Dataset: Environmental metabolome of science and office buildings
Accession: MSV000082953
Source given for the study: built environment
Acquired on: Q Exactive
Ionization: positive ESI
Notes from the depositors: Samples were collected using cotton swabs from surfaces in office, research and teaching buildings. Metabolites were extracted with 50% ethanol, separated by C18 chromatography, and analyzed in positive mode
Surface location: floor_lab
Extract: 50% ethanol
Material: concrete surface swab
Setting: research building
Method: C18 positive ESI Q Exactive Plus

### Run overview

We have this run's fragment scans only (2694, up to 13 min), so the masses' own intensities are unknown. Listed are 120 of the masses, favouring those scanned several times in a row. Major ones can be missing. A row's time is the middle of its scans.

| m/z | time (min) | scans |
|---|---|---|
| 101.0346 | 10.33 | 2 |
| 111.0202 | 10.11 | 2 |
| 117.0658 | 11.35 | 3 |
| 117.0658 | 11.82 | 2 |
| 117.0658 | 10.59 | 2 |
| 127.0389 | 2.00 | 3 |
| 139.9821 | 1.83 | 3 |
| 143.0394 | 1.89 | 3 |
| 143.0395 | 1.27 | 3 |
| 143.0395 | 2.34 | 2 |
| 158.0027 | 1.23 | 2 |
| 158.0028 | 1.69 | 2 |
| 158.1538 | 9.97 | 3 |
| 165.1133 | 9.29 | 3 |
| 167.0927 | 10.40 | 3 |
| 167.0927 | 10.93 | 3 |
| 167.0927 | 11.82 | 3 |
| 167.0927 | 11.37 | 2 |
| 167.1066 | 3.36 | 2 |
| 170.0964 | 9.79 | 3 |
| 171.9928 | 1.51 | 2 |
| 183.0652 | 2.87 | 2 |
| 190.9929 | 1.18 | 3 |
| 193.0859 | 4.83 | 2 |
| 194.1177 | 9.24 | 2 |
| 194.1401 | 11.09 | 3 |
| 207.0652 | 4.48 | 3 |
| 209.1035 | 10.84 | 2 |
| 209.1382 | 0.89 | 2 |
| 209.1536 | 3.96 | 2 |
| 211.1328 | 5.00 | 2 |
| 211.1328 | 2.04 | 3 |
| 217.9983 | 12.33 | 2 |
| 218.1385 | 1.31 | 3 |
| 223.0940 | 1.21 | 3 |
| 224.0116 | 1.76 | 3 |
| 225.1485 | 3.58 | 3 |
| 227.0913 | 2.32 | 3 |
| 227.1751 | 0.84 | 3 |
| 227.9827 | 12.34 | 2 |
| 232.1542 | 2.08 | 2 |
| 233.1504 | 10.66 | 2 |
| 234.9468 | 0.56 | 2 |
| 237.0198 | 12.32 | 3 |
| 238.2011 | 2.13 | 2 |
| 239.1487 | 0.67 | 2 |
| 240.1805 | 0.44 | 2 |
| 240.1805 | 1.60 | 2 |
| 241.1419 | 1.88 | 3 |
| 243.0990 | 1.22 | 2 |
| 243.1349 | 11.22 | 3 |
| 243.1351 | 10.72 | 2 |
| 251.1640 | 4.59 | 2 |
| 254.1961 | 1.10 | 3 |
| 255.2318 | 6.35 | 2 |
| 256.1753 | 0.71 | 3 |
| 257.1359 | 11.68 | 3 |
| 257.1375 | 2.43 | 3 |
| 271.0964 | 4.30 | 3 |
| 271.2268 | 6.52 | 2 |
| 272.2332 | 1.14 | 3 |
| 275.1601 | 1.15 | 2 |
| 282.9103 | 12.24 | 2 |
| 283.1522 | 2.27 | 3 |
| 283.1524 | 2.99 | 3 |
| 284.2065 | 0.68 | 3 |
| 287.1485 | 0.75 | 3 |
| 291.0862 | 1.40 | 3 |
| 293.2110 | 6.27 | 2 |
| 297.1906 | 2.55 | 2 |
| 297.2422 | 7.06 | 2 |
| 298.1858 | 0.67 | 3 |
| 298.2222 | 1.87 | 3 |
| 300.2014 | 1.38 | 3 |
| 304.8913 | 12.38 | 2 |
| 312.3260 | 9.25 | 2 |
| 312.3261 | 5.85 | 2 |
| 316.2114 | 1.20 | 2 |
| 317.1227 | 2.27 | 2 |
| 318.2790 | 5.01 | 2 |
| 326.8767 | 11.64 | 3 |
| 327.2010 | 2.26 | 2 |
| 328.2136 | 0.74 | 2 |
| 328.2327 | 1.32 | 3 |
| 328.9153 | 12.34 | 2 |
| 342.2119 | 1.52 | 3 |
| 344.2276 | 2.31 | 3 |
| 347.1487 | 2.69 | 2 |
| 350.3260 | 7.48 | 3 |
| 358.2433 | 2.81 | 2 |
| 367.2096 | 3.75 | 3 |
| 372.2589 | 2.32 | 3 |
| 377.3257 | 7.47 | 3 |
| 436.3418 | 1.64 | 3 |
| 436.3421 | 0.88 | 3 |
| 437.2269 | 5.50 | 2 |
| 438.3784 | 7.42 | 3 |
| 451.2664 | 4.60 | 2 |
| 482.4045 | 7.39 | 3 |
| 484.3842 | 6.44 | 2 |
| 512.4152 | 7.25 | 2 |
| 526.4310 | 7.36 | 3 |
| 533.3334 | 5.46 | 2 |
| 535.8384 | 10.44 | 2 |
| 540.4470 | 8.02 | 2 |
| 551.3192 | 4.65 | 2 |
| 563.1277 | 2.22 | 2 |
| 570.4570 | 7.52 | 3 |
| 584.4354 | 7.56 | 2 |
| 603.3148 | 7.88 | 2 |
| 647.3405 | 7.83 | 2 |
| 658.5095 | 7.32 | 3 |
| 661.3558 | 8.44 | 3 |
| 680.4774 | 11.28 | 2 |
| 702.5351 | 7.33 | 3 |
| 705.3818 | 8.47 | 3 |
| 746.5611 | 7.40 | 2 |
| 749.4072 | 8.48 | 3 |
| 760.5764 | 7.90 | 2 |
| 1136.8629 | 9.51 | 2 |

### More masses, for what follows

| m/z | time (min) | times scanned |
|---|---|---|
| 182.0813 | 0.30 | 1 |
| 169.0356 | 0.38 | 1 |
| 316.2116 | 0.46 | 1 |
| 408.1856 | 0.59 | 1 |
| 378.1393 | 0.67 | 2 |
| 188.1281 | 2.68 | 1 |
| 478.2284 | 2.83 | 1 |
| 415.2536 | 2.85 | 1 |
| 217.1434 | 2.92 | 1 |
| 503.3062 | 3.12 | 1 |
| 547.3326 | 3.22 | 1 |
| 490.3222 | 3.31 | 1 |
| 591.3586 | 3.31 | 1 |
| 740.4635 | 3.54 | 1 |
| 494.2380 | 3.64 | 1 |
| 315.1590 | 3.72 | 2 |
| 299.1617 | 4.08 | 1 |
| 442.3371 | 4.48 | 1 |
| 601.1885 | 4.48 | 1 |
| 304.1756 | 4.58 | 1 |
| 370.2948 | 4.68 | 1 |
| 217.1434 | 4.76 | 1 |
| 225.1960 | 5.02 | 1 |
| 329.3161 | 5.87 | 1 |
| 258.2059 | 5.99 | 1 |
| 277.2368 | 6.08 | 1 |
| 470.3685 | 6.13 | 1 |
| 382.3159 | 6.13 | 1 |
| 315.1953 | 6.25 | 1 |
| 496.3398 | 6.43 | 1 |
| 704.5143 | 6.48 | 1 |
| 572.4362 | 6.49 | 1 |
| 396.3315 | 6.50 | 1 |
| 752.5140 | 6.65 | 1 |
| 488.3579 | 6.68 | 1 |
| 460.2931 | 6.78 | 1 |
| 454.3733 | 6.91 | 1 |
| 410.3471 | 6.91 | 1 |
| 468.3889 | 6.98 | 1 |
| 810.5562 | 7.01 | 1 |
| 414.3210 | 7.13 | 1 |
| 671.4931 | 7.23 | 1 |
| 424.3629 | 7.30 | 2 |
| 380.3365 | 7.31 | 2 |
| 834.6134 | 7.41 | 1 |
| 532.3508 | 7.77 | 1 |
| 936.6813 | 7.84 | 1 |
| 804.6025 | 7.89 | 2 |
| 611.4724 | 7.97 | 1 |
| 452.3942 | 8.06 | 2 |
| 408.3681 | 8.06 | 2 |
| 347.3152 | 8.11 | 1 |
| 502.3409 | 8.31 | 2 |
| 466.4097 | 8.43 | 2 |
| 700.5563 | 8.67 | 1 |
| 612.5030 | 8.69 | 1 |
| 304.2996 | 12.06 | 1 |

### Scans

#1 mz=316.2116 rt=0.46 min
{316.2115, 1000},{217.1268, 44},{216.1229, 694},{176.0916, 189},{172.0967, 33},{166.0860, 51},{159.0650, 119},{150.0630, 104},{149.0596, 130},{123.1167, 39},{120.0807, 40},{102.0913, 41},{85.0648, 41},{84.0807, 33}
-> [M+H]+ of C16H29NO5; best candidate, uncertain: COC(=O)CCC(=O)OCCN1C(C)(C)CC(O)CC1(C)C.
Ranked candidates for C16H29NO5 [M+H]+:
  COC(=O)CCC(=O)OCCN1C(C)(C)CC(O)CC1(C)C (0.62)
  C=C(CC(=O)OC)OOCCN1C(C)(C)CC(O)CC1(C)C (0.06)
  COC(=O)CCC(=O)OCCN1C(C)(C)CCC(O)C1(C)C (0.03)
  something else (0.29)
Peak assignments:
  84.0807: C5H10N+
  85.0648: C5H9O+
  102.0913: C5H12NO+
  120.0807: C8H10N+
  123.1167: C9H15+
  149.0596: C9H9O2+
  159.0650: C7H11O4+
  166.0860: C9H12NO2+
  172.0967: C8H14NO3+
  176.0916: C7H14NO4+
  216.1229: C10H18NO4+
  316.2115: C16H30NO5+ precursor

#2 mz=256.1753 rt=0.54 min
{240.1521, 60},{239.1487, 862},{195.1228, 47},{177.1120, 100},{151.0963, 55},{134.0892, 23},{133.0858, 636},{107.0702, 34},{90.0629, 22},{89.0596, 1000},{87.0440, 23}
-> C10H22O6, seen as [M+NH4]+; assigned to pentaethylene glycol, OCCOCCOCCOCCOCCO. Likely class: Organooxygen compounds.
Ranked candidates for C10H22O6 [M+NH4]+:
  pentaethylene glycol, OCCOCCOCCOCCOCCO (0.91)
  something else (0.09)
Peak assignments:
  89.0596: C4H9O2+
  133.0858: C6H13O3+
  151.0963: C6H15O4+
  177.1120: C8H17O4+
  195.1228: C8H19O5+ (loss of C2H7NO)
  239.1487: C10H23O6+ (loss of NH3)

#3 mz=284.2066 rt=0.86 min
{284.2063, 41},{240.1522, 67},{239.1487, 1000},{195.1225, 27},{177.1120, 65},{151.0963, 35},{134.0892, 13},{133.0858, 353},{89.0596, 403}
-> [M+NH4]+ of C12H26O6; best candidate, uncertain: 3,6,9,12,15-Pentaoxaheptadecan-1-ol, CCOCCOCCOCCOCCOCCO.
Ranked candidates for C12H26O6 [M+NH4]+:
  3,6,9,12,15-Pentaoxaheptadecan-1-ol, CCOCCOCCOCCOCCOCCO (0.55)
  something else (0.45)
Peak assignments:
  89.0596: C4H9O2+
  133.0858: C6H13O3+
  239.1487: C10H23O6+ (loss of C2H7N)
  284.2063: C12H30NO6+ precursor

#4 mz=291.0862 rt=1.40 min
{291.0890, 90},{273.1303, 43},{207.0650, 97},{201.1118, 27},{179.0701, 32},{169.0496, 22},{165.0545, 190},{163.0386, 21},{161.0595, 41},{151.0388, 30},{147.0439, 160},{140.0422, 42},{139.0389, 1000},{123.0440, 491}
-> [M+H]+ of epicatechin (C15H14O6); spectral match. Oc1cc(O)c2c(c1)OC(c1ccc(O)c(O)c1)C(O)C2 The spectrum does not separate it from 3`,4,4`,5,7-Pentahydroxyflavan (Oc1cc(O)c2c(c1)OC(c1ccc(O)c(O)c1)CC2O).
Peak assignments:
  123.0440: C7H7O2+
  139.0389: C7H7O3+
  147.0439: C9H7O2+
  151.0388: C8H7O3+
  161.0595: C10H9O2+
  163.0386: C9H7O3+
  165.0545: C9H9O3+
  169.0496: C8H9O4+
  179.0701: C10H11O3+
  207.0650: C11H11O4+ (loss of C4H4O2)
  291.0890: C15H15O6+ precursor

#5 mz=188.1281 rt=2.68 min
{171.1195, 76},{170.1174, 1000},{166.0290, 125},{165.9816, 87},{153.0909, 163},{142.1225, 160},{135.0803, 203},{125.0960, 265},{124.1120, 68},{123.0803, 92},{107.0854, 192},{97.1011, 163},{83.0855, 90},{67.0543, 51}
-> [M+H]+ of C9H17NO3; best candidate, uncertain: 9-amino-9-oxononanoic acid, NC(=O)CCCCCCCC(=O)O. Likely class: Fatty Acyls.
Ranked candidates for C9H17NO3 [M+H]+:
  9-amino-9-oxononanoic acid, NC(=O)CCCCCCCC(=O)O (0.50)
  8-amino-7-oxononanoic acid, CC(N)C(=O)CCCCCC(=O)O (0.07)
  8-amino-2-methyl-8-oxooctanoic acid, CC(CCCCCC(N)=O)C(=O)O (0.05)
  something else (0.38)
Peak assignments:
  67.0543: C5H7+
  83.0855: C6H11+
  97.1011: C7H13+ (loss of C2H5NO3)
  107.0854: C8H11+
  123.0803: C8H11O+
  124.1120: C8H14N+ (loss of CH2O2 + H2O)
  125.0960: C8H13O+ (loss of CH5NO2)
  135.0803: C9H11O+ (loss of 2 H2O + NH3)
  142.1225: C8H16NO+ (loss of CH2O2)
  153.0909: C9H13O2+ (loss of H2O + NH3)
  170.1174: C9H16NO2+ (loss of H2O)

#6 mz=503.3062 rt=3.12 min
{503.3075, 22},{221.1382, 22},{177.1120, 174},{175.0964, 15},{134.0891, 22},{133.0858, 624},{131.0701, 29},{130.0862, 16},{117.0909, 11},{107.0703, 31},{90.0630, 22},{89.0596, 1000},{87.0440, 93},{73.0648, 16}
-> undecaethylene glycol, C22H46O12, [M+H]+, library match (level 2). SMILES OCCOCCOCCOCCOCCOCCOCCOCCOCCOCCOCCO.
Peak assignments:
  87.0440: C4H7O2+
  89.0596: C4H9O2+
  107.0703: C4H11O3+
  117.0909: C6H13O2+
  131.0701: C6H11O3+
  133.0858: C6H13O3+
  175.0964: C8H15O4+
  177.1120: C8H17O4+
  221.1382: C10H21O5+
  503.3075: C22H47O12+ precursor

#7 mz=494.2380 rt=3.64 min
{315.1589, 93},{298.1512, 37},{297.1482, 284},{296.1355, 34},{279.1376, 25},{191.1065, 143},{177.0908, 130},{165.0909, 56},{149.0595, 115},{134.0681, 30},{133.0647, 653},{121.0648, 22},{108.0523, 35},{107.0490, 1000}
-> C25H32O9, seen as [M+NH4]+. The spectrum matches 1,7-bis(4-hydroxyphenyl)-5-[(2R,3R,4S,5S,6R)-3,4,5-trihydroxy-6-(hydroxymethyl)oxan-2-yl]oxyheptan-3-one, O=C(CCc1ccc(O)cc1)CC(CCc1ccc(O)cc1)OC1OC(CO)C(O)C(O)C1O (MSI level 2). Stereochemistry is not determined.
Peak assignments:
  107.0490: C7H7O+
  121.0648: C8H9O+
  133.0647: C9H9O+
  149.0595: C9H9O2+
  165.0909: C10H13O2+
  177.0908: C11H13O2+
  191.1065: C12H15O2+
  297.1482: C19H21O3+
  315.1589: C19H23O4+

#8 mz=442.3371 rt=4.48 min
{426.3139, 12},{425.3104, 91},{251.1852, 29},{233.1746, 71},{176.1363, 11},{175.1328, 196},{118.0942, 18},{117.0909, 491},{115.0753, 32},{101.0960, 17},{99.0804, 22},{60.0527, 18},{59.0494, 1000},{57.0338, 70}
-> Likely PPG (7), CC(O)COC(C)COC(C)COC(C)COC(C)COC(C)COC(C)CO (C21H44O8, [M+NH4]+).
Ranked candidates for C21H44O8 [M+NH4]+:
  PPG (7), CC(O)COC(C)COC(C)COC(C)COC(C)COC(C)COC(C)CO (0.86)
  CC(O)COCC(C)OCC(C)OCC(C)OCC(C)OCC(C)OCC(C)O (0.03)
  something else (0.11)
Peak assignments:
  57.0338: C3H5O+
  59.0494: C3H7O+
  117.0909: C6H13O2+
  175.1328: C9H19O3+
  233.1746: C12H25O4+
  425.3104: C21H45O8+ (loss of NH3)

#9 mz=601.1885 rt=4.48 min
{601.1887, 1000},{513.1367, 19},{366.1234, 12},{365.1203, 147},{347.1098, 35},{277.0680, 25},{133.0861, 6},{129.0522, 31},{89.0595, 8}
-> Likely O=C(OCCOCCO)c1ccccc1C(=O)OCCOCCOC(=O)c1ccccc1C(=O)OCCOCCO (C28H34O13, [M+Na]+).
Ranked candidates for C28H34O13 [M+Na]+:
  O=C(OCCOCCO)c1ccccc1C(=O)OCCOCCOC(=O)c1ccccc1C(=O)OCCOCCO (0.72)
  something else (0.28)
Peak assignments:
  89.0595: C4H9O2+
  129.0522: C4H10NaO3+
  277.0680: C12H14NaO6+
  347.1098: C16H20NaO7+
  365.1203: C16H22NaO8+
  513.1367: C24H26NaO11+ (loss of C4H8O2)
  601.1887: C28H34NaO13+ precursor

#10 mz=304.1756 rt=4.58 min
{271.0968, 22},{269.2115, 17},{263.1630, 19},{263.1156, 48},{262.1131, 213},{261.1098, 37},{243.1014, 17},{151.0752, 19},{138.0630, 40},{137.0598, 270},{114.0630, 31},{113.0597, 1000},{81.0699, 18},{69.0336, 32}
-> Likely C=C(C)C(=O)OCCOCCOCCOC(=O)C(=C)C (C14H22O6, [M+NH4]+).
Ranked candidates for C14H22O6 [M+NH4]+:
  C=C(C)C(=O)OCCOCCOCCOC(=O)C(=C)C (0.73)
  something else (0.27)
Peak assignments:
  113.0597: C6H9O2+
  137.0598: C8H9O2+

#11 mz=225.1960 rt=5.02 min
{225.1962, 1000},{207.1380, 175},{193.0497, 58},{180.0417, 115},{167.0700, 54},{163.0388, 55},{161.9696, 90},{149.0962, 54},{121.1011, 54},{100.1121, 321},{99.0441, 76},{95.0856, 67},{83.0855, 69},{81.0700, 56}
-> [M+H]+ of C13H24N2O; best candidate, uncertain: Dicyclohexylurea, O=C(NC1CCCCC1)NC1CCCCC1.
Ranked candidates for C13H24N2O [M+H]+:
  Dicyclohexylurea, O=C(NC1CCCCC1)NC1CCCCC1 (0.65)
  something else (0.35)
Peak assignments:
  81.0700: C6H9+
  83.0855: C6H11+
  95.0856: C7H11+
  100.1121: C6H14N+
  121.1011: C9H13+
  225.1962: C13H25N2O+ precursor

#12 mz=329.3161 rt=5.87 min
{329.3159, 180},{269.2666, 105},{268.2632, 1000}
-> Likely N,N-dimethyl-3-(tetradecanoylamino)propan-1-amine oxide, CCCCCCCCCCCCCC(=O)NCCC[N+](C)(C)[O-] or a close isomer (C19H40N2O2, [M+H]+).
Peak assignments:
  268.2632: C17H34NO+ (loss of C2H7NO)
  329.3159: C19H41N2O2+ precursor

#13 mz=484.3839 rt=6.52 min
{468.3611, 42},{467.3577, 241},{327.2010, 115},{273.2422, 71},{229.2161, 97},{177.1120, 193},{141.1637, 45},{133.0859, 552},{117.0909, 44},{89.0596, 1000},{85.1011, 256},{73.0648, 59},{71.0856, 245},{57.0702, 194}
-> Tentatively CCCCCCCCCCOCCOCCOCCOCCOCCOCCOCCO or a related isomer (C24H50O8, [M+NH4]+).
Peak assignments:
  57.0702: C4H9+
  71.0856: C5H11+
  73.0648: C4H9O+
  85.1011: C6H13+
  89.0596: C4H9O2+
  117.0909: C6H13O2+
  133.0859: C6H13O3+
  141.1637: C10H21+
  177.1120: C8H17O4+
  229.2161: C14H29O2+
  327.2010: C14H31O8+
  467.3577: C24H51O8+ (loss of NH3)

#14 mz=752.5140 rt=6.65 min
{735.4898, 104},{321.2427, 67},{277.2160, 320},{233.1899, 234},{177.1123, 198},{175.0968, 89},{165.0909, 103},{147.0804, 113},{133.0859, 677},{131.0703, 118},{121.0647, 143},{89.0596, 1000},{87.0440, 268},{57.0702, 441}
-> Likely CC(C)(C)CC(C)(C)c1ccc(OCCOCCOCCOCCOCCOCCOCCOCCOCCOCCOCCOCCO)cc1 (C38H70O13, [M+NH4]+).
Ranked candidates for C38H70O13 [M+NH4]+:
  CC(C)(C)CC(C)(C)c1ccc(OCCOCCOCCOCCOCCOCCOCCOCCOCCOCCOCCOCCO)cc1 (0.73)
  CCCCCCCCc1ccc(OCCOCCOCCOCCOCCOCCOCCOCCOCCOCCOCCOCCO)cc1 (0.04)
  something else (0.23)
Peak assignments:
  57.0702: C4H9+
  87.0440: C4H7O2+
  89.0596: C4H9O2+
  121.0647: C8H9O+
  131.0703: C6H11O3+
  133.0859: C6H13O3+
  147.0804: C10H11O+
  165.0909: C10H13O2+
  175.0968: C8H15O4+
  177.1123: C8H17O4+
  233.1899: C16H25O+
  277.2160: C18H29O2+
  321.2427: C20H33O3+
  735.4898: C38H71O13+ (loss of NH3)

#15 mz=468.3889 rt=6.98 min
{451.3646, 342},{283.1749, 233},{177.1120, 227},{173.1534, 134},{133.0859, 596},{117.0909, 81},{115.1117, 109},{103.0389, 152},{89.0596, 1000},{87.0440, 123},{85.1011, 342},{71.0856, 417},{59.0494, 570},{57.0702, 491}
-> Tentatively Hexaethylene glycol monododecyl ether, CCCCCCCCCCCCOCCOCCOCCOCCOCCOCCO or a related isomer (C24H50O7, [M+NH4]+).
Peak assignments:
  57.0702: C4H9+
  59.0494: C3H7O+
  71.0856: C5H11+
  85.1011: C6H13+
  87.0440: C4H7O2+
  103.0389: C4H7O3+
  115.1117: C7H15O+
  117.0909: C6H13O2+
  173.1534: C10H21O2+
  283.1749: C12H27O7+

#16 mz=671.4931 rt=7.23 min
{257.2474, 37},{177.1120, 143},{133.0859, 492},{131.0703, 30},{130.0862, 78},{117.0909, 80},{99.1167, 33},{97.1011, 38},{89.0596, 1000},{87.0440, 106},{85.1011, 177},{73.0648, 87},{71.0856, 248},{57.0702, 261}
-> Tentatively CCCCCCCCCCCCOCCOCCOCCOCCOCCOCCOCCOCCOCCOCCOCCO or a related isomer (C34H70O12, [M+H]+).
Peak assignments:
  57.0702: C4H9+
  71.0856: C5H11+
  73.0648: C4H9O+
  85.1011: C6H13+
  87.0440: C4H7O2+
  89.0596: C4H9O2+
  117.0909: C6H13O2+
  133.0859: C6H13O3+
  177.1120: C8H17O4+

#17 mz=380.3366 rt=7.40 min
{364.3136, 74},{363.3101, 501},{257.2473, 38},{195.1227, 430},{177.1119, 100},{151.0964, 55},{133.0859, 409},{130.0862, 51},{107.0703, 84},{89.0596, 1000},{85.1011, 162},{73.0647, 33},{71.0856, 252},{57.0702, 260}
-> Likely 3,6,9,12-Tetraoxatetracosan-1-ol, CCCCCCCCCCCCOCCOCCOCCOCCO or a close isomer (C20H42O5, [M+NH4]+).
Peak assignments:
  57.0702: C4H9+
  71.0856: C5H11+
  85.1011: C6H13+
  107.0703: C4H11O3+
  151.0964: C6H15O4+
  195.1227: C8H19O5+
  363.3101: C20H43O5+ (loss of NH3)

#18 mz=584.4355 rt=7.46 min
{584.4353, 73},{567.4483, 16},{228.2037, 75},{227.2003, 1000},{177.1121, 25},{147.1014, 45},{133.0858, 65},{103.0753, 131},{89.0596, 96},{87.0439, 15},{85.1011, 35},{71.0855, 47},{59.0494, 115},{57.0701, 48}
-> Likely CCCCCCCCCCCC(=O)OCCOCCOCCOCCOCCOCCOCCOCCOC or a close isomer (C29H58O10, [M+NH4]+).
Peak assignments:
  57.0701: C4H9+
  59.0494: C3H7O+
  71.0855: C5H11+
  89.0596: C4H9O2+
  103.0753: C5H11O2+
  133.0858: C6H13O3+
  147.1014: C7H15O3+
  227.2003: C14H27O2+
  584.4353: C29H62NO10+ precursor

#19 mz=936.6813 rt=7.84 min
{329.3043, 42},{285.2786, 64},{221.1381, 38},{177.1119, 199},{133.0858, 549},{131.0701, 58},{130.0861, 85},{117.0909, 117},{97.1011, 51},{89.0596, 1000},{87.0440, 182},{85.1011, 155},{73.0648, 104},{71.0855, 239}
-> Tentatively CCCCCCCCCCCCCCOCCOCCOCCOCCOCCOCCOCCOCCOCCOCCOCCOCCOCCOCCOCCOCCO or a related isomer (C46H94O17, [M+NH4]+).
Ranked candidates for C46H94O17 [M+NH4]+:
  CCCCCCCCCCCCCCOCCOCCOCCOCCOCCOCCOCCOCCOCCOCCOCCOCCOCCOCCOCCOCCO (0.41)
  something else (0.59)
Peak assignments:
  71.0855: C5H11+
  73.0648: C4H9O+
  85.1011: C6H13+
  87.0440: C4H7O2+
  89.0596: C4H9O2+
  97.1011: C7H13+
  117.0909: C6H13O2+
  131.0701: C6H11O3+
  133.0858: C6H13O3+
  177.1119: C8H17O4+
  285.2786: C18H37O2+
  329.3043: C20H41O3+

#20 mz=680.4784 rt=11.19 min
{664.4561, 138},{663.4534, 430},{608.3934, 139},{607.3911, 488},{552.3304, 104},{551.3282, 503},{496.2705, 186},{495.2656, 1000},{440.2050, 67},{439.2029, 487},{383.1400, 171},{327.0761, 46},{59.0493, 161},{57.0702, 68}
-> Likely Tris(2,4-di-tert-butylphenyl)phosphate, CC(C)(C)c1ccc(OP(=O)(Oc2ccc(C(C)(C)C)cc2C(C)(C)C)Oc2ccc(C(C)(C)C)cc2C(C)(C)C)c(C(C)(C)C)c1 (C42H63O4P, [M+NH4]+). Likely class: Organic phosphoric acids and derivatives.
Ranked candidates for C42H63O4P [M+NH4]+:
  Tris(2,4-di-tert-butylphenyl)phosphate, CC(C)(C)c1ccc(OP(=O)(Oc2ccc(C(C)(C)C)cc2C(C)(C)C)Oc2ccc(C(C)(C)C)cc2C(C)(C)C)c(C(C)(C)C)c1 (0.86)
  something else (0.14)
Peak assignments:
  57.0702: C4H9+
  59.0493: C3H7O+
  383.1400: C22H24O4P+
  439.2029: C26H32O4P+
  495.2656: C30H40O4P+
  551.3282: C34H48O4P+
  607.3911: C38H56O4P+ (loss of C4H11N)
  663.4534: C42H64O4P+ (loss of NH3)

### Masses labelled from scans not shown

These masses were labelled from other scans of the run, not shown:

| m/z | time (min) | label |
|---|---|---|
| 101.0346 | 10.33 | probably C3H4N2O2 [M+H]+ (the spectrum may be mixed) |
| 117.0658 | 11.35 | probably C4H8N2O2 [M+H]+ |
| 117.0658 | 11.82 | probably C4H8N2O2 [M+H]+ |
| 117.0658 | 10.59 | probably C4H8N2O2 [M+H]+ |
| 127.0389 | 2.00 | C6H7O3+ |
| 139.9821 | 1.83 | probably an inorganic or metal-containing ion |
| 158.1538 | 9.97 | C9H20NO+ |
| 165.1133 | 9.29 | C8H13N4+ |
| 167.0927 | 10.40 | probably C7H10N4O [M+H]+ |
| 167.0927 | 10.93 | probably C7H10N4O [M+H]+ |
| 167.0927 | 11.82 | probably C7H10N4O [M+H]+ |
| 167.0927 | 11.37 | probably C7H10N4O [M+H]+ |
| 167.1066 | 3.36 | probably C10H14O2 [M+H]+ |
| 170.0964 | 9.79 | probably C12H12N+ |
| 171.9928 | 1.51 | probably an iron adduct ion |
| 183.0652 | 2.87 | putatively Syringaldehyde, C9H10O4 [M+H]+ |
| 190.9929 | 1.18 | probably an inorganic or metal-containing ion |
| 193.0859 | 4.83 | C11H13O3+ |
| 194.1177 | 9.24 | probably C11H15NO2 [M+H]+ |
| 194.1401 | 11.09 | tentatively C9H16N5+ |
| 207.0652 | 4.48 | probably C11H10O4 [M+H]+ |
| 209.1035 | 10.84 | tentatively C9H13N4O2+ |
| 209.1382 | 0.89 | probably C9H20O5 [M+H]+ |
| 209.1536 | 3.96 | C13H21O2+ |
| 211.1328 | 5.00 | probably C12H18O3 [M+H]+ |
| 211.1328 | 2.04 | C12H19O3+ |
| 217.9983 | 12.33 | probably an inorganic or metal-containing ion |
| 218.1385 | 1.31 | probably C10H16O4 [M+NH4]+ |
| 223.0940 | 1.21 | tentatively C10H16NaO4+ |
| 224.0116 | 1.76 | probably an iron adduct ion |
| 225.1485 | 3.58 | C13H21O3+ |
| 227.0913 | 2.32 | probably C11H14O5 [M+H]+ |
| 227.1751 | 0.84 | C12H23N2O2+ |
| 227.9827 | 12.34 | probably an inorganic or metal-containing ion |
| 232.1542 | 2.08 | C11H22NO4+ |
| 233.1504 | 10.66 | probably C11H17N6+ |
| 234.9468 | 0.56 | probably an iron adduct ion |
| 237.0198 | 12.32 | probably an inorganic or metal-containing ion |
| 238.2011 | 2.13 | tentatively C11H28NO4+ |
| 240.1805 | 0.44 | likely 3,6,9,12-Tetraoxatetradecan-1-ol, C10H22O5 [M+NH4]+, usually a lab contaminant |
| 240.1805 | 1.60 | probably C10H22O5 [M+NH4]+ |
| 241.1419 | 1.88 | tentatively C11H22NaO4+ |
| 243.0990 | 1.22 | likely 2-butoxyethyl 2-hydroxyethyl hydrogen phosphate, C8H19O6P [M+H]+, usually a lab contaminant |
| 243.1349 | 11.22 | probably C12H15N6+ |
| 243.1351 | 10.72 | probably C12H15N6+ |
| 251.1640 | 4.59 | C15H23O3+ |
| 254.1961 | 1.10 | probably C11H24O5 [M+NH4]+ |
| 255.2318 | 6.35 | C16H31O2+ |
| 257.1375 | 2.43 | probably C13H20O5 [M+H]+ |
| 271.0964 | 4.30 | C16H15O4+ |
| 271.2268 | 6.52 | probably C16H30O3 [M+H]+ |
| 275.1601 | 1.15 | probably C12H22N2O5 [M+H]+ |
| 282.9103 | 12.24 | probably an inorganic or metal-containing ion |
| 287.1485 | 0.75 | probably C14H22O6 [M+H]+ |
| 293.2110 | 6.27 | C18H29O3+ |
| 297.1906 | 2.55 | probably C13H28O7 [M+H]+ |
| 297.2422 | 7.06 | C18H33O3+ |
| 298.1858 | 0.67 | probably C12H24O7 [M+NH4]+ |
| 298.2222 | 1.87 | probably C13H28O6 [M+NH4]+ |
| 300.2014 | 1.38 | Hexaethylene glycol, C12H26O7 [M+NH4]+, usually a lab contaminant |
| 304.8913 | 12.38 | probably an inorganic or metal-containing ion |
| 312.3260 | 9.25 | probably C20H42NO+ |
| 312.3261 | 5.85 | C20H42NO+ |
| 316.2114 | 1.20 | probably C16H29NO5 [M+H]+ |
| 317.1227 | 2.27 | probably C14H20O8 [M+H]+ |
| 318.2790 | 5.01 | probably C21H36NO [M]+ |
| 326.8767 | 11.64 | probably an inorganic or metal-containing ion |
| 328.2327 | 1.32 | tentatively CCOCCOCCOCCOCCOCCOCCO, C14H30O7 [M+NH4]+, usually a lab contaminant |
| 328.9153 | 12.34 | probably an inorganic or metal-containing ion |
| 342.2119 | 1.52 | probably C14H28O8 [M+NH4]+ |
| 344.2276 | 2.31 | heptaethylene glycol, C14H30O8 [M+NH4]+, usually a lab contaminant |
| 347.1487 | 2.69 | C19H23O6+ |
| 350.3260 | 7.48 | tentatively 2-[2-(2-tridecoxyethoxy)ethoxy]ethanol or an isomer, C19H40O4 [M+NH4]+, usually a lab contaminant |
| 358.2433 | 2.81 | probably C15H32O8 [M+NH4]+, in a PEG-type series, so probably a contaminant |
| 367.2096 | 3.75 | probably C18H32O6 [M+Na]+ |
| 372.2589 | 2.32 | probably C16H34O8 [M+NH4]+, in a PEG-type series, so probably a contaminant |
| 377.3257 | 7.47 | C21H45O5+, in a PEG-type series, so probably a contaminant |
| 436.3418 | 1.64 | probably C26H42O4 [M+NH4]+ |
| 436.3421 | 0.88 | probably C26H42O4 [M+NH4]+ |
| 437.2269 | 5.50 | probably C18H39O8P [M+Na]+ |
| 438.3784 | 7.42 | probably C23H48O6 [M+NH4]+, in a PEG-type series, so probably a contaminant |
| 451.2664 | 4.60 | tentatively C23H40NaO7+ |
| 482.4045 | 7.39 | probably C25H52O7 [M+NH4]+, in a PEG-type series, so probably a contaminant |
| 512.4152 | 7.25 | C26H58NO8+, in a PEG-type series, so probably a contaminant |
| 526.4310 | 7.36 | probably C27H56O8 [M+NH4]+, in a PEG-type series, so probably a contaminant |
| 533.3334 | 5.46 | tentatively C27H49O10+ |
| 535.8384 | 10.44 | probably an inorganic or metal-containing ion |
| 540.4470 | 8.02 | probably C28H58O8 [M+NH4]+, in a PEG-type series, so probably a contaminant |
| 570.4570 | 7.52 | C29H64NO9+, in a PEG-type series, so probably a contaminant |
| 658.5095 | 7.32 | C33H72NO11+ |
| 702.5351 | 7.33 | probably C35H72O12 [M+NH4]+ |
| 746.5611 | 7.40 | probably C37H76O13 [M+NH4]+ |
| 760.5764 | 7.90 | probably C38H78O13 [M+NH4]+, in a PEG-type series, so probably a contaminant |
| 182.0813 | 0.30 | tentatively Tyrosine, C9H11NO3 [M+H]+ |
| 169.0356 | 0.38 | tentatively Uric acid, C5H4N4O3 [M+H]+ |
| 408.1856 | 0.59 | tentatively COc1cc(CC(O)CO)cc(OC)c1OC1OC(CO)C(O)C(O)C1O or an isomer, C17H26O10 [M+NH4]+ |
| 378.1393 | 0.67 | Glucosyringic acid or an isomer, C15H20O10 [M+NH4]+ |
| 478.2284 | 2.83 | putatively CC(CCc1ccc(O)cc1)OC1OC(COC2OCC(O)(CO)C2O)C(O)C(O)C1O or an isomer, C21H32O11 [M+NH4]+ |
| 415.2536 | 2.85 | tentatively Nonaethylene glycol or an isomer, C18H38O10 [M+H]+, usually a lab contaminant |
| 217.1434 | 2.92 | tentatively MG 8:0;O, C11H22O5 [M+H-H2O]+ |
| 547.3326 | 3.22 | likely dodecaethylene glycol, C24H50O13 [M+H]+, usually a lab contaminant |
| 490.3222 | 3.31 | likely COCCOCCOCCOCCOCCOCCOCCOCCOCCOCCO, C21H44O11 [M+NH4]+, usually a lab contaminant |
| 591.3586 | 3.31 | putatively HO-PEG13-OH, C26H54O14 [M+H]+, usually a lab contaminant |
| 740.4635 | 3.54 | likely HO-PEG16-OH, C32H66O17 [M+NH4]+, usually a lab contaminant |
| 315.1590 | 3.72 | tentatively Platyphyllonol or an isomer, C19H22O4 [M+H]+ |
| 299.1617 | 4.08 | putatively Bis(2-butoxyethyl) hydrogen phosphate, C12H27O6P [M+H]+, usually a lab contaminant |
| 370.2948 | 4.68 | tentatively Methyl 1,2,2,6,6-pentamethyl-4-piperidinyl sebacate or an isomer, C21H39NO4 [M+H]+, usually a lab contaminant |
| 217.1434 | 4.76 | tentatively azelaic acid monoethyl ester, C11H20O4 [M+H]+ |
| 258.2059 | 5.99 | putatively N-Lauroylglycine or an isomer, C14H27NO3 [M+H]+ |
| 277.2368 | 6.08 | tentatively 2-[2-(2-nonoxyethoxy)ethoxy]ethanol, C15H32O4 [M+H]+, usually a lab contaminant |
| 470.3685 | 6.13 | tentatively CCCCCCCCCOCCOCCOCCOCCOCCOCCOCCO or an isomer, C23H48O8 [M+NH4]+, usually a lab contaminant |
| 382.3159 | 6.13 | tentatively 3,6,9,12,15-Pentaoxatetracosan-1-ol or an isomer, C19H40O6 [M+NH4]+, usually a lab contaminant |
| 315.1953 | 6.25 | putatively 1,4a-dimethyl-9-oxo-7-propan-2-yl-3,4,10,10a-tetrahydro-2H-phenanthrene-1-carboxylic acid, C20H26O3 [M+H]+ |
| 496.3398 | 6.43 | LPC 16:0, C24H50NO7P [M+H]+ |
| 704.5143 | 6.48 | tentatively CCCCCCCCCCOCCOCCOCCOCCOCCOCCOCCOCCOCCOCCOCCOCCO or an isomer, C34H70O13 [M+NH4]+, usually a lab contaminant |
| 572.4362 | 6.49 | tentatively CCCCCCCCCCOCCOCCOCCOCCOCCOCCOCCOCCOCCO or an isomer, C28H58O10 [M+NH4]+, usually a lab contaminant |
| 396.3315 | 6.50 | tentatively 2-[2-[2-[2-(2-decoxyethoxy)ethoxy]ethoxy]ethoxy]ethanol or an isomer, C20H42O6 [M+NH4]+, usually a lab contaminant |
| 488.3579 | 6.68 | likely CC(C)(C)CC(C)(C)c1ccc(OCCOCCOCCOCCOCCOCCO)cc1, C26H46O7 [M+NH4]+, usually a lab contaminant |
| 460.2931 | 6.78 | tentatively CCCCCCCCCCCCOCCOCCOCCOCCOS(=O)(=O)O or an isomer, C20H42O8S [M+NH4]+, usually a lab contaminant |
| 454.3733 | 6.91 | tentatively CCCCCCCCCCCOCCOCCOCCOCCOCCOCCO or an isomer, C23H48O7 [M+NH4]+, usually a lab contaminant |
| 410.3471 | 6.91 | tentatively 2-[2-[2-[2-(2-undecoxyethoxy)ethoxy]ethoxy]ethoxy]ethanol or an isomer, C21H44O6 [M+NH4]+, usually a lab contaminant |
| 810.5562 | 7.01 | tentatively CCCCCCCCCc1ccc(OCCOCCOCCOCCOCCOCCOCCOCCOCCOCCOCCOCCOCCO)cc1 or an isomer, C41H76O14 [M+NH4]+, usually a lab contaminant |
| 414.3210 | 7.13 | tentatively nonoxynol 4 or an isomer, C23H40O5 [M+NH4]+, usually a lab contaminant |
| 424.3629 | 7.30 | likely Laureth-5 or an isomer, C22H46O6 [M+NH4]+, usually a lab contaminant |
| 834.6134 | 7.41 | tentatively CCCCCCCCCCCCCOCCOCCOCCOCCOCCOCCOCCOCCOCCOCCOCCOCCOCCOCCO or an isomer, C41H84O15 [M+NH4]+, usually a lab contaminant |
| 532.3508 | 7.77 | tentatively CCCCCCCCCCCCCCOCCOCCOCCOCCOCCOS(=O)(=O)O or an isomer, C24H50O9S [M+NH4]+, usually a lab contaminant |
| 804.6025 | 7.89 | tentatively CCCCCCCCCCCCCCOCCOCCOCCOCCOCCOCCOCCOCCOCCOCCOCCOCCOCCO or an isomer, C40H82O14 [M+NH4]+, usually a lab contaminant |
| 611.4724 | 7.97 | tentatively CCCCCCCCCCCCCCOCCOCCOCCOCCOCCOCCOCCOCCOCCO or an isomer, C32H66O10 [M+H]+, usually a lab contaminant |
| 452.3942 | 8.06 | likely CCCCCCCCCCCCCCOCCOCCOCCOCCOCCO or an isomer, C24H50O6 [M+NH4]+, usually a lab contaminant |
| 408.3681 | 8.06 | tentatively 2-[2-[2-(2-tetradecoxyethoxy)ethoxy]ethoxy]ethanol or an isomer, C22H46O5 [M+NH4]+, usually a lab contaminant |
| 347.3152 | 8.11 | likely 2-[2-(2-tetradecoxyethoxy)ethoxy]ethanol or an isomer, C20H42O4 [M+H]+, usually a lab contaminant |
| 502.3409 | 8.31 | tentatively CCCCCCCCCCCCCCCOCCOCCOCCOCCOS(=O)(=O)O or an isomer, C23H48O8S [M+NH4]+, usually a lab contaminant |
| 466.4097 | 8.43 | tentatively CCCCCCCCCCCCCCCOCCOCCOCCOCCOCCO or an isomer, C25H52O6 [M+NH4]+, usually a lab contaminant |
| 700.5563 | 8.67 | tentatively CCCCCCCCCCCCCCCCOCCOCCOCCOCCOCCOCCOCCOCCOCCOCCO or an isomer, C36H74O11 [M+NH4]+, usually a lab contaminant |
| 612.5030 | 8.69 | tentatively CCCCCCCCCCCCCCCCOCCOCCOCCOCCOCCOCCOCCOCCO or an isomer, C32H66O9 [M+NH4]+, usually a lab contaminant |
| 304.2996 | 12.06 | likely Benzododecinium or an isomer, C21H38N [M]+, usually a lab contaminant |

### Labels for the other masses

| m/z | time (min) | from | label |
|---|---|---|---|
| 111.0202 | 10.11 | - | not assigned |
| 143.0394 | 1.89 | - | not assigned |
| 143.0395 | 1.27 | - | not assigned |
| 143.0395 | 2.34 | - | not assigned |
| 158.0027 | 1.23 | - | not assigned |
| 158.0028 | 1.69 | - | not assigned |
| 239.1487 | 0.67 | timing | probably [M+H]+ of the molecule that gives 256.1753 (pentaethylene glycol), usually a lab contaminant |
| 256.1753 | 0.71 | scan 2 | pentaethylene glycol, C10H22O6 [M+NH4]+, usually a lab contaminant |
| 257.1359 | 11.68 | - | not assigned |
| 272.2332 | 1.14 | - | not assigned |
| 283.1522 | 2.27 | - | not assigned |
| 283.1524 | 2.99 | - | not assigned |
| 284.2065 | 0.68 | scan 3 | tentatively 3,6,9,12,15-Pentaoxaheptadecan-1-ol, C12H26O6 [M+NH4]+, usually a lab contaminant |
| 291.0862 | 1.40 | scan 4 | putatively epicatechin or an isomer, C15H14O6 [M+H]+ |
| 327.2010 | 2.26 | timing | probably [M+H]+ of the molecule that gives 344.2276 (heptaethylene glycol), usually a lab contaminant |
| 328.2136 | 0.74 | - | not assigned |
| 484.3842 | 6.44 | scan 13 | tentatively CCCCCCCCCCOCCOCCOCCOCCOCCOCCOCCO or an isomer, C24H50O8 [M+NH4]+, usually a lab contaminant |
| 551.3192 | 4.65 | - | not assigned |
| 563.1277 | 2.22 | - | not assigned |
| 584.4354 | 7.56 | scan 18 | likely CCCCCCCCCCCC(=O)OCCOCCOCCOCCOCCOCCOCCOCCOC or an isomer, C29H58O10 [M+NH4]+, usually a lab contaminant |
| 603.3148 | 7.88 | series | probably a PEG-type polymer or detergent, in a series 44.026 Da apart in neutral mass |
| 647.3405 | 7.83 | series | probably a PEG-type polymer or detergent, in a series 44.026 Da apart in neutral mass |
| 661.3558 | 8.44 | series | probably a PEG-type polymer or detergent, in a series 44.026 Da apart in neutral mass |
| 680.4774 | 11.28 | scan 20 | likely Tris(2,4-di-tert-butylphenyl)phosphate, C42H63O4P [M+NH4]+, usually a lab contaminant |
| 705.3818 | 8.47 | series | probably a PEG-type polymer or detergent, in a series 44.026 Da apart in neutral mass |
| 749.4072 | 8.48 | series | probably a PEG-type polymer or detergent, in a series 44.026 Da apart in neutral mass |
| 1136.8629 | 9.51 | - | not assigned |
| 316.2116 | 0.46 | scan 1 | tentatively COC(=O)CCC(=O)OCCN1C(C)(C)CC(O)CC1(C)C, C16H29NO5 [M+H]+, usually a lab contaminant |
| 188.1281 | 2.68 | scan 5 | tentatively 9-amino-9-oxononanoic acid, C9H17NO3 [M+H]+ |
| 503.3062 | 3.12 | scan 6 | putatively undecaethylene glycol, C22H46O12 [M+H]+, usually a lab contaminant |
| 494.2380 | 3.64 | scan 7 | putatively 1,7-bis(4-hydroxyphenyl)-5-[(2R,3R,4S,5S,6R)-3,4,5-trihydroxy-6-(hydroxymethyl)oxan-2-yl]oxyheptan-3-one or an isomer, C25H32O9 [M+NH4]+ |
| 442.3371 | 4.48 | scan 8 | likely PPG (7), C21H44O8 [M+NH4]+, usually a lab contaminant |
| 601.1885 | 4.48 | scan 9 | likely O=C(OCCOCCO)c1ccccc1C(=O)OCCOCCOC(=O)c1ccccc1C(=O)OCCOCCO, C28H34O13 [M+Na]+, usually a lab contaminant |
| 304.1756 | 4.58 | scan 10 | likely C=C(C)C(=O)OCCOCCOCCOC(=O)C(=C)C, C14H22O6 [M+NH4]+, usually a lab contaminant |
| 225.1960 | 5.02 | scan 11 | tentatively Dicyclohexylurea, C13H24N2O [M+H]+, usually a lab contaminant |
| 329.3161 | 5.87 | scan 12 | likely N,N-dimethyl-3-(tetradecanoylamino)propan-1-amine oxide or an isomer, C19H40N2O2 [M+H]+, usually a lab contaminant |
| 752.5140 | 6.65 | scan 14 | likely CC(C)(C)CC(C)(C)c1ccc(OCCOCCOCCOCCOCCOCCOCCOCCOCCOCCOCCOCCO)cc1, C38H70O13 [M+NH4]+, usually a lab contaminant |
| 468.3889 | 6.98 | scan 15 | tentatively Hexaethylene glycol monododecyl ether or an isomer, C24H50O7 [M+NH4]+, usually a lab contaminant |
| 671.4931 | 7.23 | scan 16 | tentatively CCCCCCCCCCCCOCCOCCOCCOCCOCCOCCOCCOCCOCCOCCOCCO or an isomer, C34H70O12 [M+H]+, usually a lab contaminant |
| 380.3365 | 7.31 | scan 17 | likely 3,6,9,12-Tetraoxatetracosan-1-ol or an isomer, C20H42O5 [M+NH4]+, usually a lab contaminant |
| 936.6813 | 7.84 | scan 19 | tentatively CCCCCCCCCCCCCCOCCOCCOCCOCCOCCOCCOCCOCCOCCOCCOCCOCCOCCOCCOCCOCCO or an isomer, C46H94O17 [M+NH4]+, usually a lab contaminant |

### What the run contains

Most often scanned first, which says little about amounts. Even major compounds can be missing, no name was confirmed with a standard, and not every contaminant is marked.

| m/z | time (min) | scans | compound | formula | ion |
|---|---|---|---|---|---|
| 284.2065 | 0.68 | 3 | tentatively 3,6,9,12,15-Pentaoxaheptadecan-1-ol, usually a lab contaminant | C12H26O6 | [M+NH4]+ |
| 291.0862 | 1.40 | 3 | putatively epicatechin or an isomer | C15H14O6 | [M+H]+ |
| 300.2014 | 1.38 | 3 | Hexaethylene glycol, usually a lab contaminant | C12H26O7 | [M+NH4]+ |
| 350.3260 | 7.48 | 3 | tentatively 2-[2-(2-tridecoxyethoxy)ethoxy]ethanol or an isomer, usually a lab contaminant | C19H40O4 | [M+NH4]+ |
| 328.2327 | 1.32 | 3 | tentatively CCOCCOCCOCCOCCOCCOCCO, usually a lab contaminant | C14H30O7 | [M+NH4]+ |
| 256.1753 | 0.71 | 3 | pentaethylene glycol, usually a lab contaminant | C10H22O6 | [M+NH4]+ |
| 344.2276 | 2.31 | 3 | heptaethylene glycol, usually a lab contaminant | C14H30O8 | [M+NH4]+ |
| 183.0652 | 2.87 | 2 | putatively Syringaldehyde | C9H10O4 | [M+H]+ |
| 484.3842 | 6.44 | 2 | tentatively CCCCCCCCCCOCCOCCOCCOCCOCCOCCOCCO or an isomer, usually a lab contaminant | C24H50O8 | [M+NH4]+ |
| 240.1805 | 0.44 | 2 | likely 3,6,9,12-Tetraoxatetradecan-1-ol, usually a lab contaminant | C10H22O5 | [M+NH4]+ |
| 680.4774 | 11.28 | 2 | likely Tris(2,4-di-tert-butylphenyl)phosphate, usually a lab contaminant | C42H63O4P | [M+NH4]+ |
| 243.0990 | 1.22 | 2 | likely 2-butoxyethyl 2-hydroxyethyl hydrogen phosphate, usually a lab contaminant | C8H19O6P | [M+H]+ |
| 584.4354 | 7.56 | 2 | likely CCCCCCCCCCCC(=O)OCCOCCOCCOCCOCCOCCOCCOCCOC or an isomer, usually a lab contaminant | C29H58O10 | [M+NH4]+ |
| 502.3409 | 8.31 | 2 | tentatively CCCCCCCCCCCCCCCOCCOCCOCCOCCOS(=O)(=O)O or an isomer, usually a lab contaminant | C23H48O8S | [M+NH4]+ |
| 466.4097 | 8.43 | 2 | tentatively CCCCCCCCCCCCCCCOCCOCCOCCOCCOCCO or an isomer, usually a lab contaminant | C25H52O6 | [M+NH4]+ |
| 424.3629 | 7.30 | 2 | likely Laureth-5 or an isomer, usually a lab contaminant | C22H46O6 | [M+NH4]+ |
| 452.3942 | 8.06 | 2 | likely CCCCCCCCCCCCCCOCCOCCOCCOCCOCCO or an isomer, usually a lab contaminant | C24H50O6 | [M+NH4]+ |
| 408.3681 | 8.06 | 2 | tentatively 2-[2-[2-(2-tetradecoxyethoxy)ethoxy]ethoxy]ethanol or an isomer, usually a lab contaminant | C22H46O5 | [M+NH4]+ |
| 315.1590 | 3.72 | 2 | tentatively Platyphyllonol or an isomer | C19H22O4 | [M+H]+ |
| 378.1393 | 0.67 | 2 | Glucosyringic acid or an isomer | C15H20O10 | [M+NH4]+ |
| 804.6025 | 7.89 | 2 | tentatively CCCCCCCCCCCCCCOCCOCCOCCOCCOCCOCCOCCOCCOCCOCCOCCOCCOCCO or an isomer, usually a lab contaminant | C40H82O14 | [M+NH4]+ |
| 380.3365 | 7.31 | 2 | likely 3,6,9,12-Tetraoxatetracosan-1-ol or an isomer, usually a lab contaminant | C20H42O5 | [M+NH4]+ |
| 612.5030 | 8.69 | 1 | tentatively CCCCCCCCCCCCCCCCOCCOCCOCCOCCOCCOCCOCCOCCO or an isomer, usually a lab contaminant | C32H66O9 | [M+NH4]+ |
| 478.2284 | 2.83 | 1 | putatively CC(CCc1ccc(O)cc1)OC1OC(COC2OCC(O)(CO)C2O)C(O)C(O)C1O or an isomer | C21H32O11 | [M+NH4]+ |
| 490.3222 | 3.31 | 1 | likely COCCOCCOCCOCCOCCOCCOCCOCCOCCOCCO, usually a lab contaminant | C21H44O11 | [M+NH4]+ |
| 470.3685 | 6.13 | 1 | tentatively CCCCCCCCCOCCOCCOCCOCCOCCOCCOCCO or an isomer, usually a lab contaminant | C23H48O8 | [M+NH4]+ |
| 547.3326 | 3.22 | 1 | likely dodecaethylene glycol, usually a lab contaminant | C24H50O13 | [M+H]+ |
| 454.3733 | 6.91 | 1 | tentatively CCCCCCCCCCCOCCOCCOCCOCCOCCOCCO or an isomer, usually a lab contaminant | C23H48O7 | [M+NH4]+ |
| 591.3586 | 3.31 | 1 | putatively HO-PEG13-OH, usually a lab contaminant | C26H54O14 | [M+H]+ |
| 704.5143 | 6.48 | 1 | tentatively CCCCCCCCCCOCCOCCOCCOCCOCCOCCOCCOCCOCCOCCOCCOCCO or an isomer, usually a lab contaminant | C34H70O13 | [M+NH4]+ |
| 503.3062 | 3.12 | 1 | putatively undecaethylene glycol, usually a lab contaminant | C22H46O12 | [M+H]+ |
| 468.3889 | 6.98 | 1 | tentatively Hexaethylene glycol monododecyl ether or an isomer, usually a lab contaminant | C24H50O7 | [M+NH4]+ |
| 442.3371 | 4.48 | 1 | likely PPG (7), usually a lab contaminant | C21H44O8 | [M+NH4]+ |
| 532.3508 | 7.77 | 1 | tentatively CCCCCCCCCCCCCCOCCOCCOCCOCCOCCOS(=O)(=O)O or an isomer, usually a lab contaminant | C24H50O9S | [M+NH4]+ |
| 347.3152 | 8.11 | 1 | likely 2-[2-(2-tetradecoxyethoxy)ethoxy]ethanol or an isomer, usually a lab contaminant | C20H42O4 | [M+H]+ |
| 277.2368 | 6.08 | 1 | tentatively 2-[2-(2-nonoxyethoxy)ethoxy]ethanol, usually a lab contaminant | C15H32O4 | [M+H]+ |
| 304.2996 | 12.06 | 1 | likely Benzododecinium or an isomer, usually a lab contaminant | C21H38N | [M]+ |
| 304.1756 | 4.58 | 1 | likely C=C(C)C(=O)OCCOCCOCCOC(=O)C(=C)C, usually a lab contaminant | C14H22O6 | [M+NH4]+ |
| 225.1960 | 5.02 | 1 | tentatively Dicyclohexylurea, usually a lab contaminant | C13H24N2O | [M+H]+ |
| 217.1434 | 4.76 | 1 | tentatively azelaic acid monoethyl ester | C11H20O4 | [M+H]+ |
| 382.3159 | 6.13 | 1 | tentatively 3,6,9,12,15-Pentaoxatetracosan-1-ol or an isomer, usually a lab contaminant | C19H40O6 | [M+NH4]+ |
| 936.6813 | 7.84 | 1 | tentatively CCCCCCCCCCCCCCOCCOCCOCCOCCOCCOCCOCCOCCOCCOCCOCCOCCOCCOCCOCCOCCO or an isomer, usually a lab contaminant | C46H94O17 | [M+NH4]+ |
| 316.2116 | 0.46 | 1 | tentatively COC(=O)CCC(=O)OCCN1C(C)(C)CC(O)CC1(C)C, usually a lab contaminant | C16H29NO5 | [M+H]+ |
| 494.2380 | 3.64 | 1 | putatively 1,7-bis(4-hydroxyphenyl)-5-[(2R,3R,4S,5S,6R)-3,4,5-trihydroxy-6-(hydroxymethyl)oxan-2-yl]oxyheptan-3-one or an isomer | C25H32O9 | [M+NH4]+ |
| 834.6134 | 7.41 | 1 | tentatively CCCCCCCCCCCCCOCCOCCOCCOCCOCCOCCOCCOCCOCCOCCOCCOCCOCCOCCO or an isomer, usually a lab contaminant | C41H84O15 | [M+NH4]+ |
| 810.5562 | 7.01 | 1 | tentatively CCCCCCCCCc1ccc(OCCOCCOCCOCCOCCOCCOCCOCCOCCOCCOCCOCCOCCO)cc1 or an isomer, usually a lab contaminant | C41H76O14 | [M+NH4]+ |
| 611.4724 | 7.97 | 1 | tentatively CCCCCCCCCCCCCCOCCOCCOCCOCCOCCOCCOCCOCCOCCO or an isomer, usually a lab contaminant | C32H66O10 | [M+H]+ |
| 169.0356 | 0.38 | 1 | tentatively Uric acid | C5H4N4O3 | [M+H]+ |
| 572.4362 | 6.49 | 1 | tentatively CCCCCCCCCCOCCOCCOCCOCCOCCOCCOCCOCCOCCO or an isomer, usually a lab contaminant | C28H58O10 | [M+NH4]+ |
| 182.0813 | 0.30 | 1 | tentatively Tyrosine | C9H11NO3 | [M+H]+ |
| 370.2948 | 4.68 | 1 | tentatively Methyl 1,2,2,6,6-pentamethyl-4-piperidinyl sebacate or an isomer, usually a lab contaminant | C21H39NO4 | [M+H]+ |
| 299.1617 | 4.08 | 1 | putatively Bis(2-butoxyethyl) hydrogen phosphate, usually a lab contaminant | C12H27O6P | [M+H]+ |
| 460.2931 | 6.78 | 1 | tentatively CCCCCCCCCCCCOCCOCCOCCOCCOS(=O)(=O)O or an isomer, usually a lab contaminant | C20H42O8S | [M+NH4]+ |
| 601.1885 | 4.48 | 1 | likely O=C(OCCOCCO)c1ccccc1C(=O)OCCOCCOC(=O)c1ccccc1C(=O)OCCOCCO, usually a lab contaminant | C28H34O13 | [M+Na]+ |
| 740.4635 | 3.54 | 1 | likely HO-PEG16-OH, usually a lab contaminant | C32H66O17 | [M+NH4]+ |
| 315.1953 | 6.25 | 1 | putatively 1,4a-dimethyl-9-oxo-7-propan-2-yl-3,4,10,10a-tetrahydro-2H-phenanthrene-1-carboxylic acid | C20H26O3 | [M+H]+ |
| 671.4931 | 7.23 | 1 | tentatively CCCCCCCCCCCCOCCOCCOCCOCCOCCOCCOCCOCCOCCOCCOCCO or an isomer, usually a lab contaminant | C34H70O12 | [M+H]+ |
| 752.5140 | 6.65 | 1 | likely CC(C)(C)CC(C)(C)c1ccc(OCCOCCOCCOCCOCCOCCOCCOCCOCCOCCOCCOCCO)cc1, usually a lab contaminant | C38H70O13 | [M+NH4]+ |
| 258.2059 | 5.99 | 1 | putatively N-Lauroylglycine or an isomer | C14H27NO3 | [M+H]+ |
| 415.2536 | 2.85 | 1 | tentatively Nonaethylene glycol or an isomer, usually a lab contaminant | C18H38O10 | [M+H]+ |
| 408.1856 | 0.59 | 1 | tentatively COc1cc(CC(O)CO)cc(OC)c1OC1OC(CO)C(O)C(O)C1O or an isomer | C17H26O10 | [M+NH4]+ |
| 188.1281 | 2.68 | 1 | tentatively 9-amino-9-oxononanoic acid | C9H17NO3 | [M+H]+ |
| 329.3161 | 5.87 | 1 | likely N,N-dimethyl-3-(tetradecanoylamino)propan-1-amine oxide or an isomer, usually a lab contaminant | C19H40N2O2 | [M+H]+ |
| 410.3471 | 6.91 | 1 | tentatively 2-[2-[2-[2-(2-undecoxyethoxy)ethoxy]ethoxy]ethoxy]ethanol or an isomer, usually a lab contaminant | C21H44O6 | [M+NH4]+ |
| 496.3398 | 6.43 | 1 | LPC 16:0 | C24H50NO7P | [M+H]+ |
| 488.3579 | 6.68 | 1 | likely CC(C)(C)CC(C)(C)c1ccc(OCCOCCOCCOCCOCCOCCO)cc1, usually a lab contaminant | C26H46O7 | [M+NH4]+ |
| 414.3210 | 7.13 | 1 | tentatively nonoxynol 4 or an isomer, usually a lab contaminant | C23H40O5 | [M+NH4]+ |
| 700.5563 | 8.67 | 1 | tentatively CCCCCCCCCCCCCCCCOCCOCCOCCOCCOCCOCCOCCOCCOCCOCCO or an isomer, usually a lab contaminant | C36H74O11 | [M+NH4]+ |
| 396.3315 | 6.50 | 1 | tentatively 2-[2-[2-[2-(2-decoxyethoxy)ethoxy]ethoxy]ethoxy]ethanol or an isomer, usually a lab contaminant | C20H42O6 | [M+NH4]+ |
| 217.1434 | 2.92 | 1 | tentatively MG 8:0;O | C11H22O5 | [M+H-H2O]+ |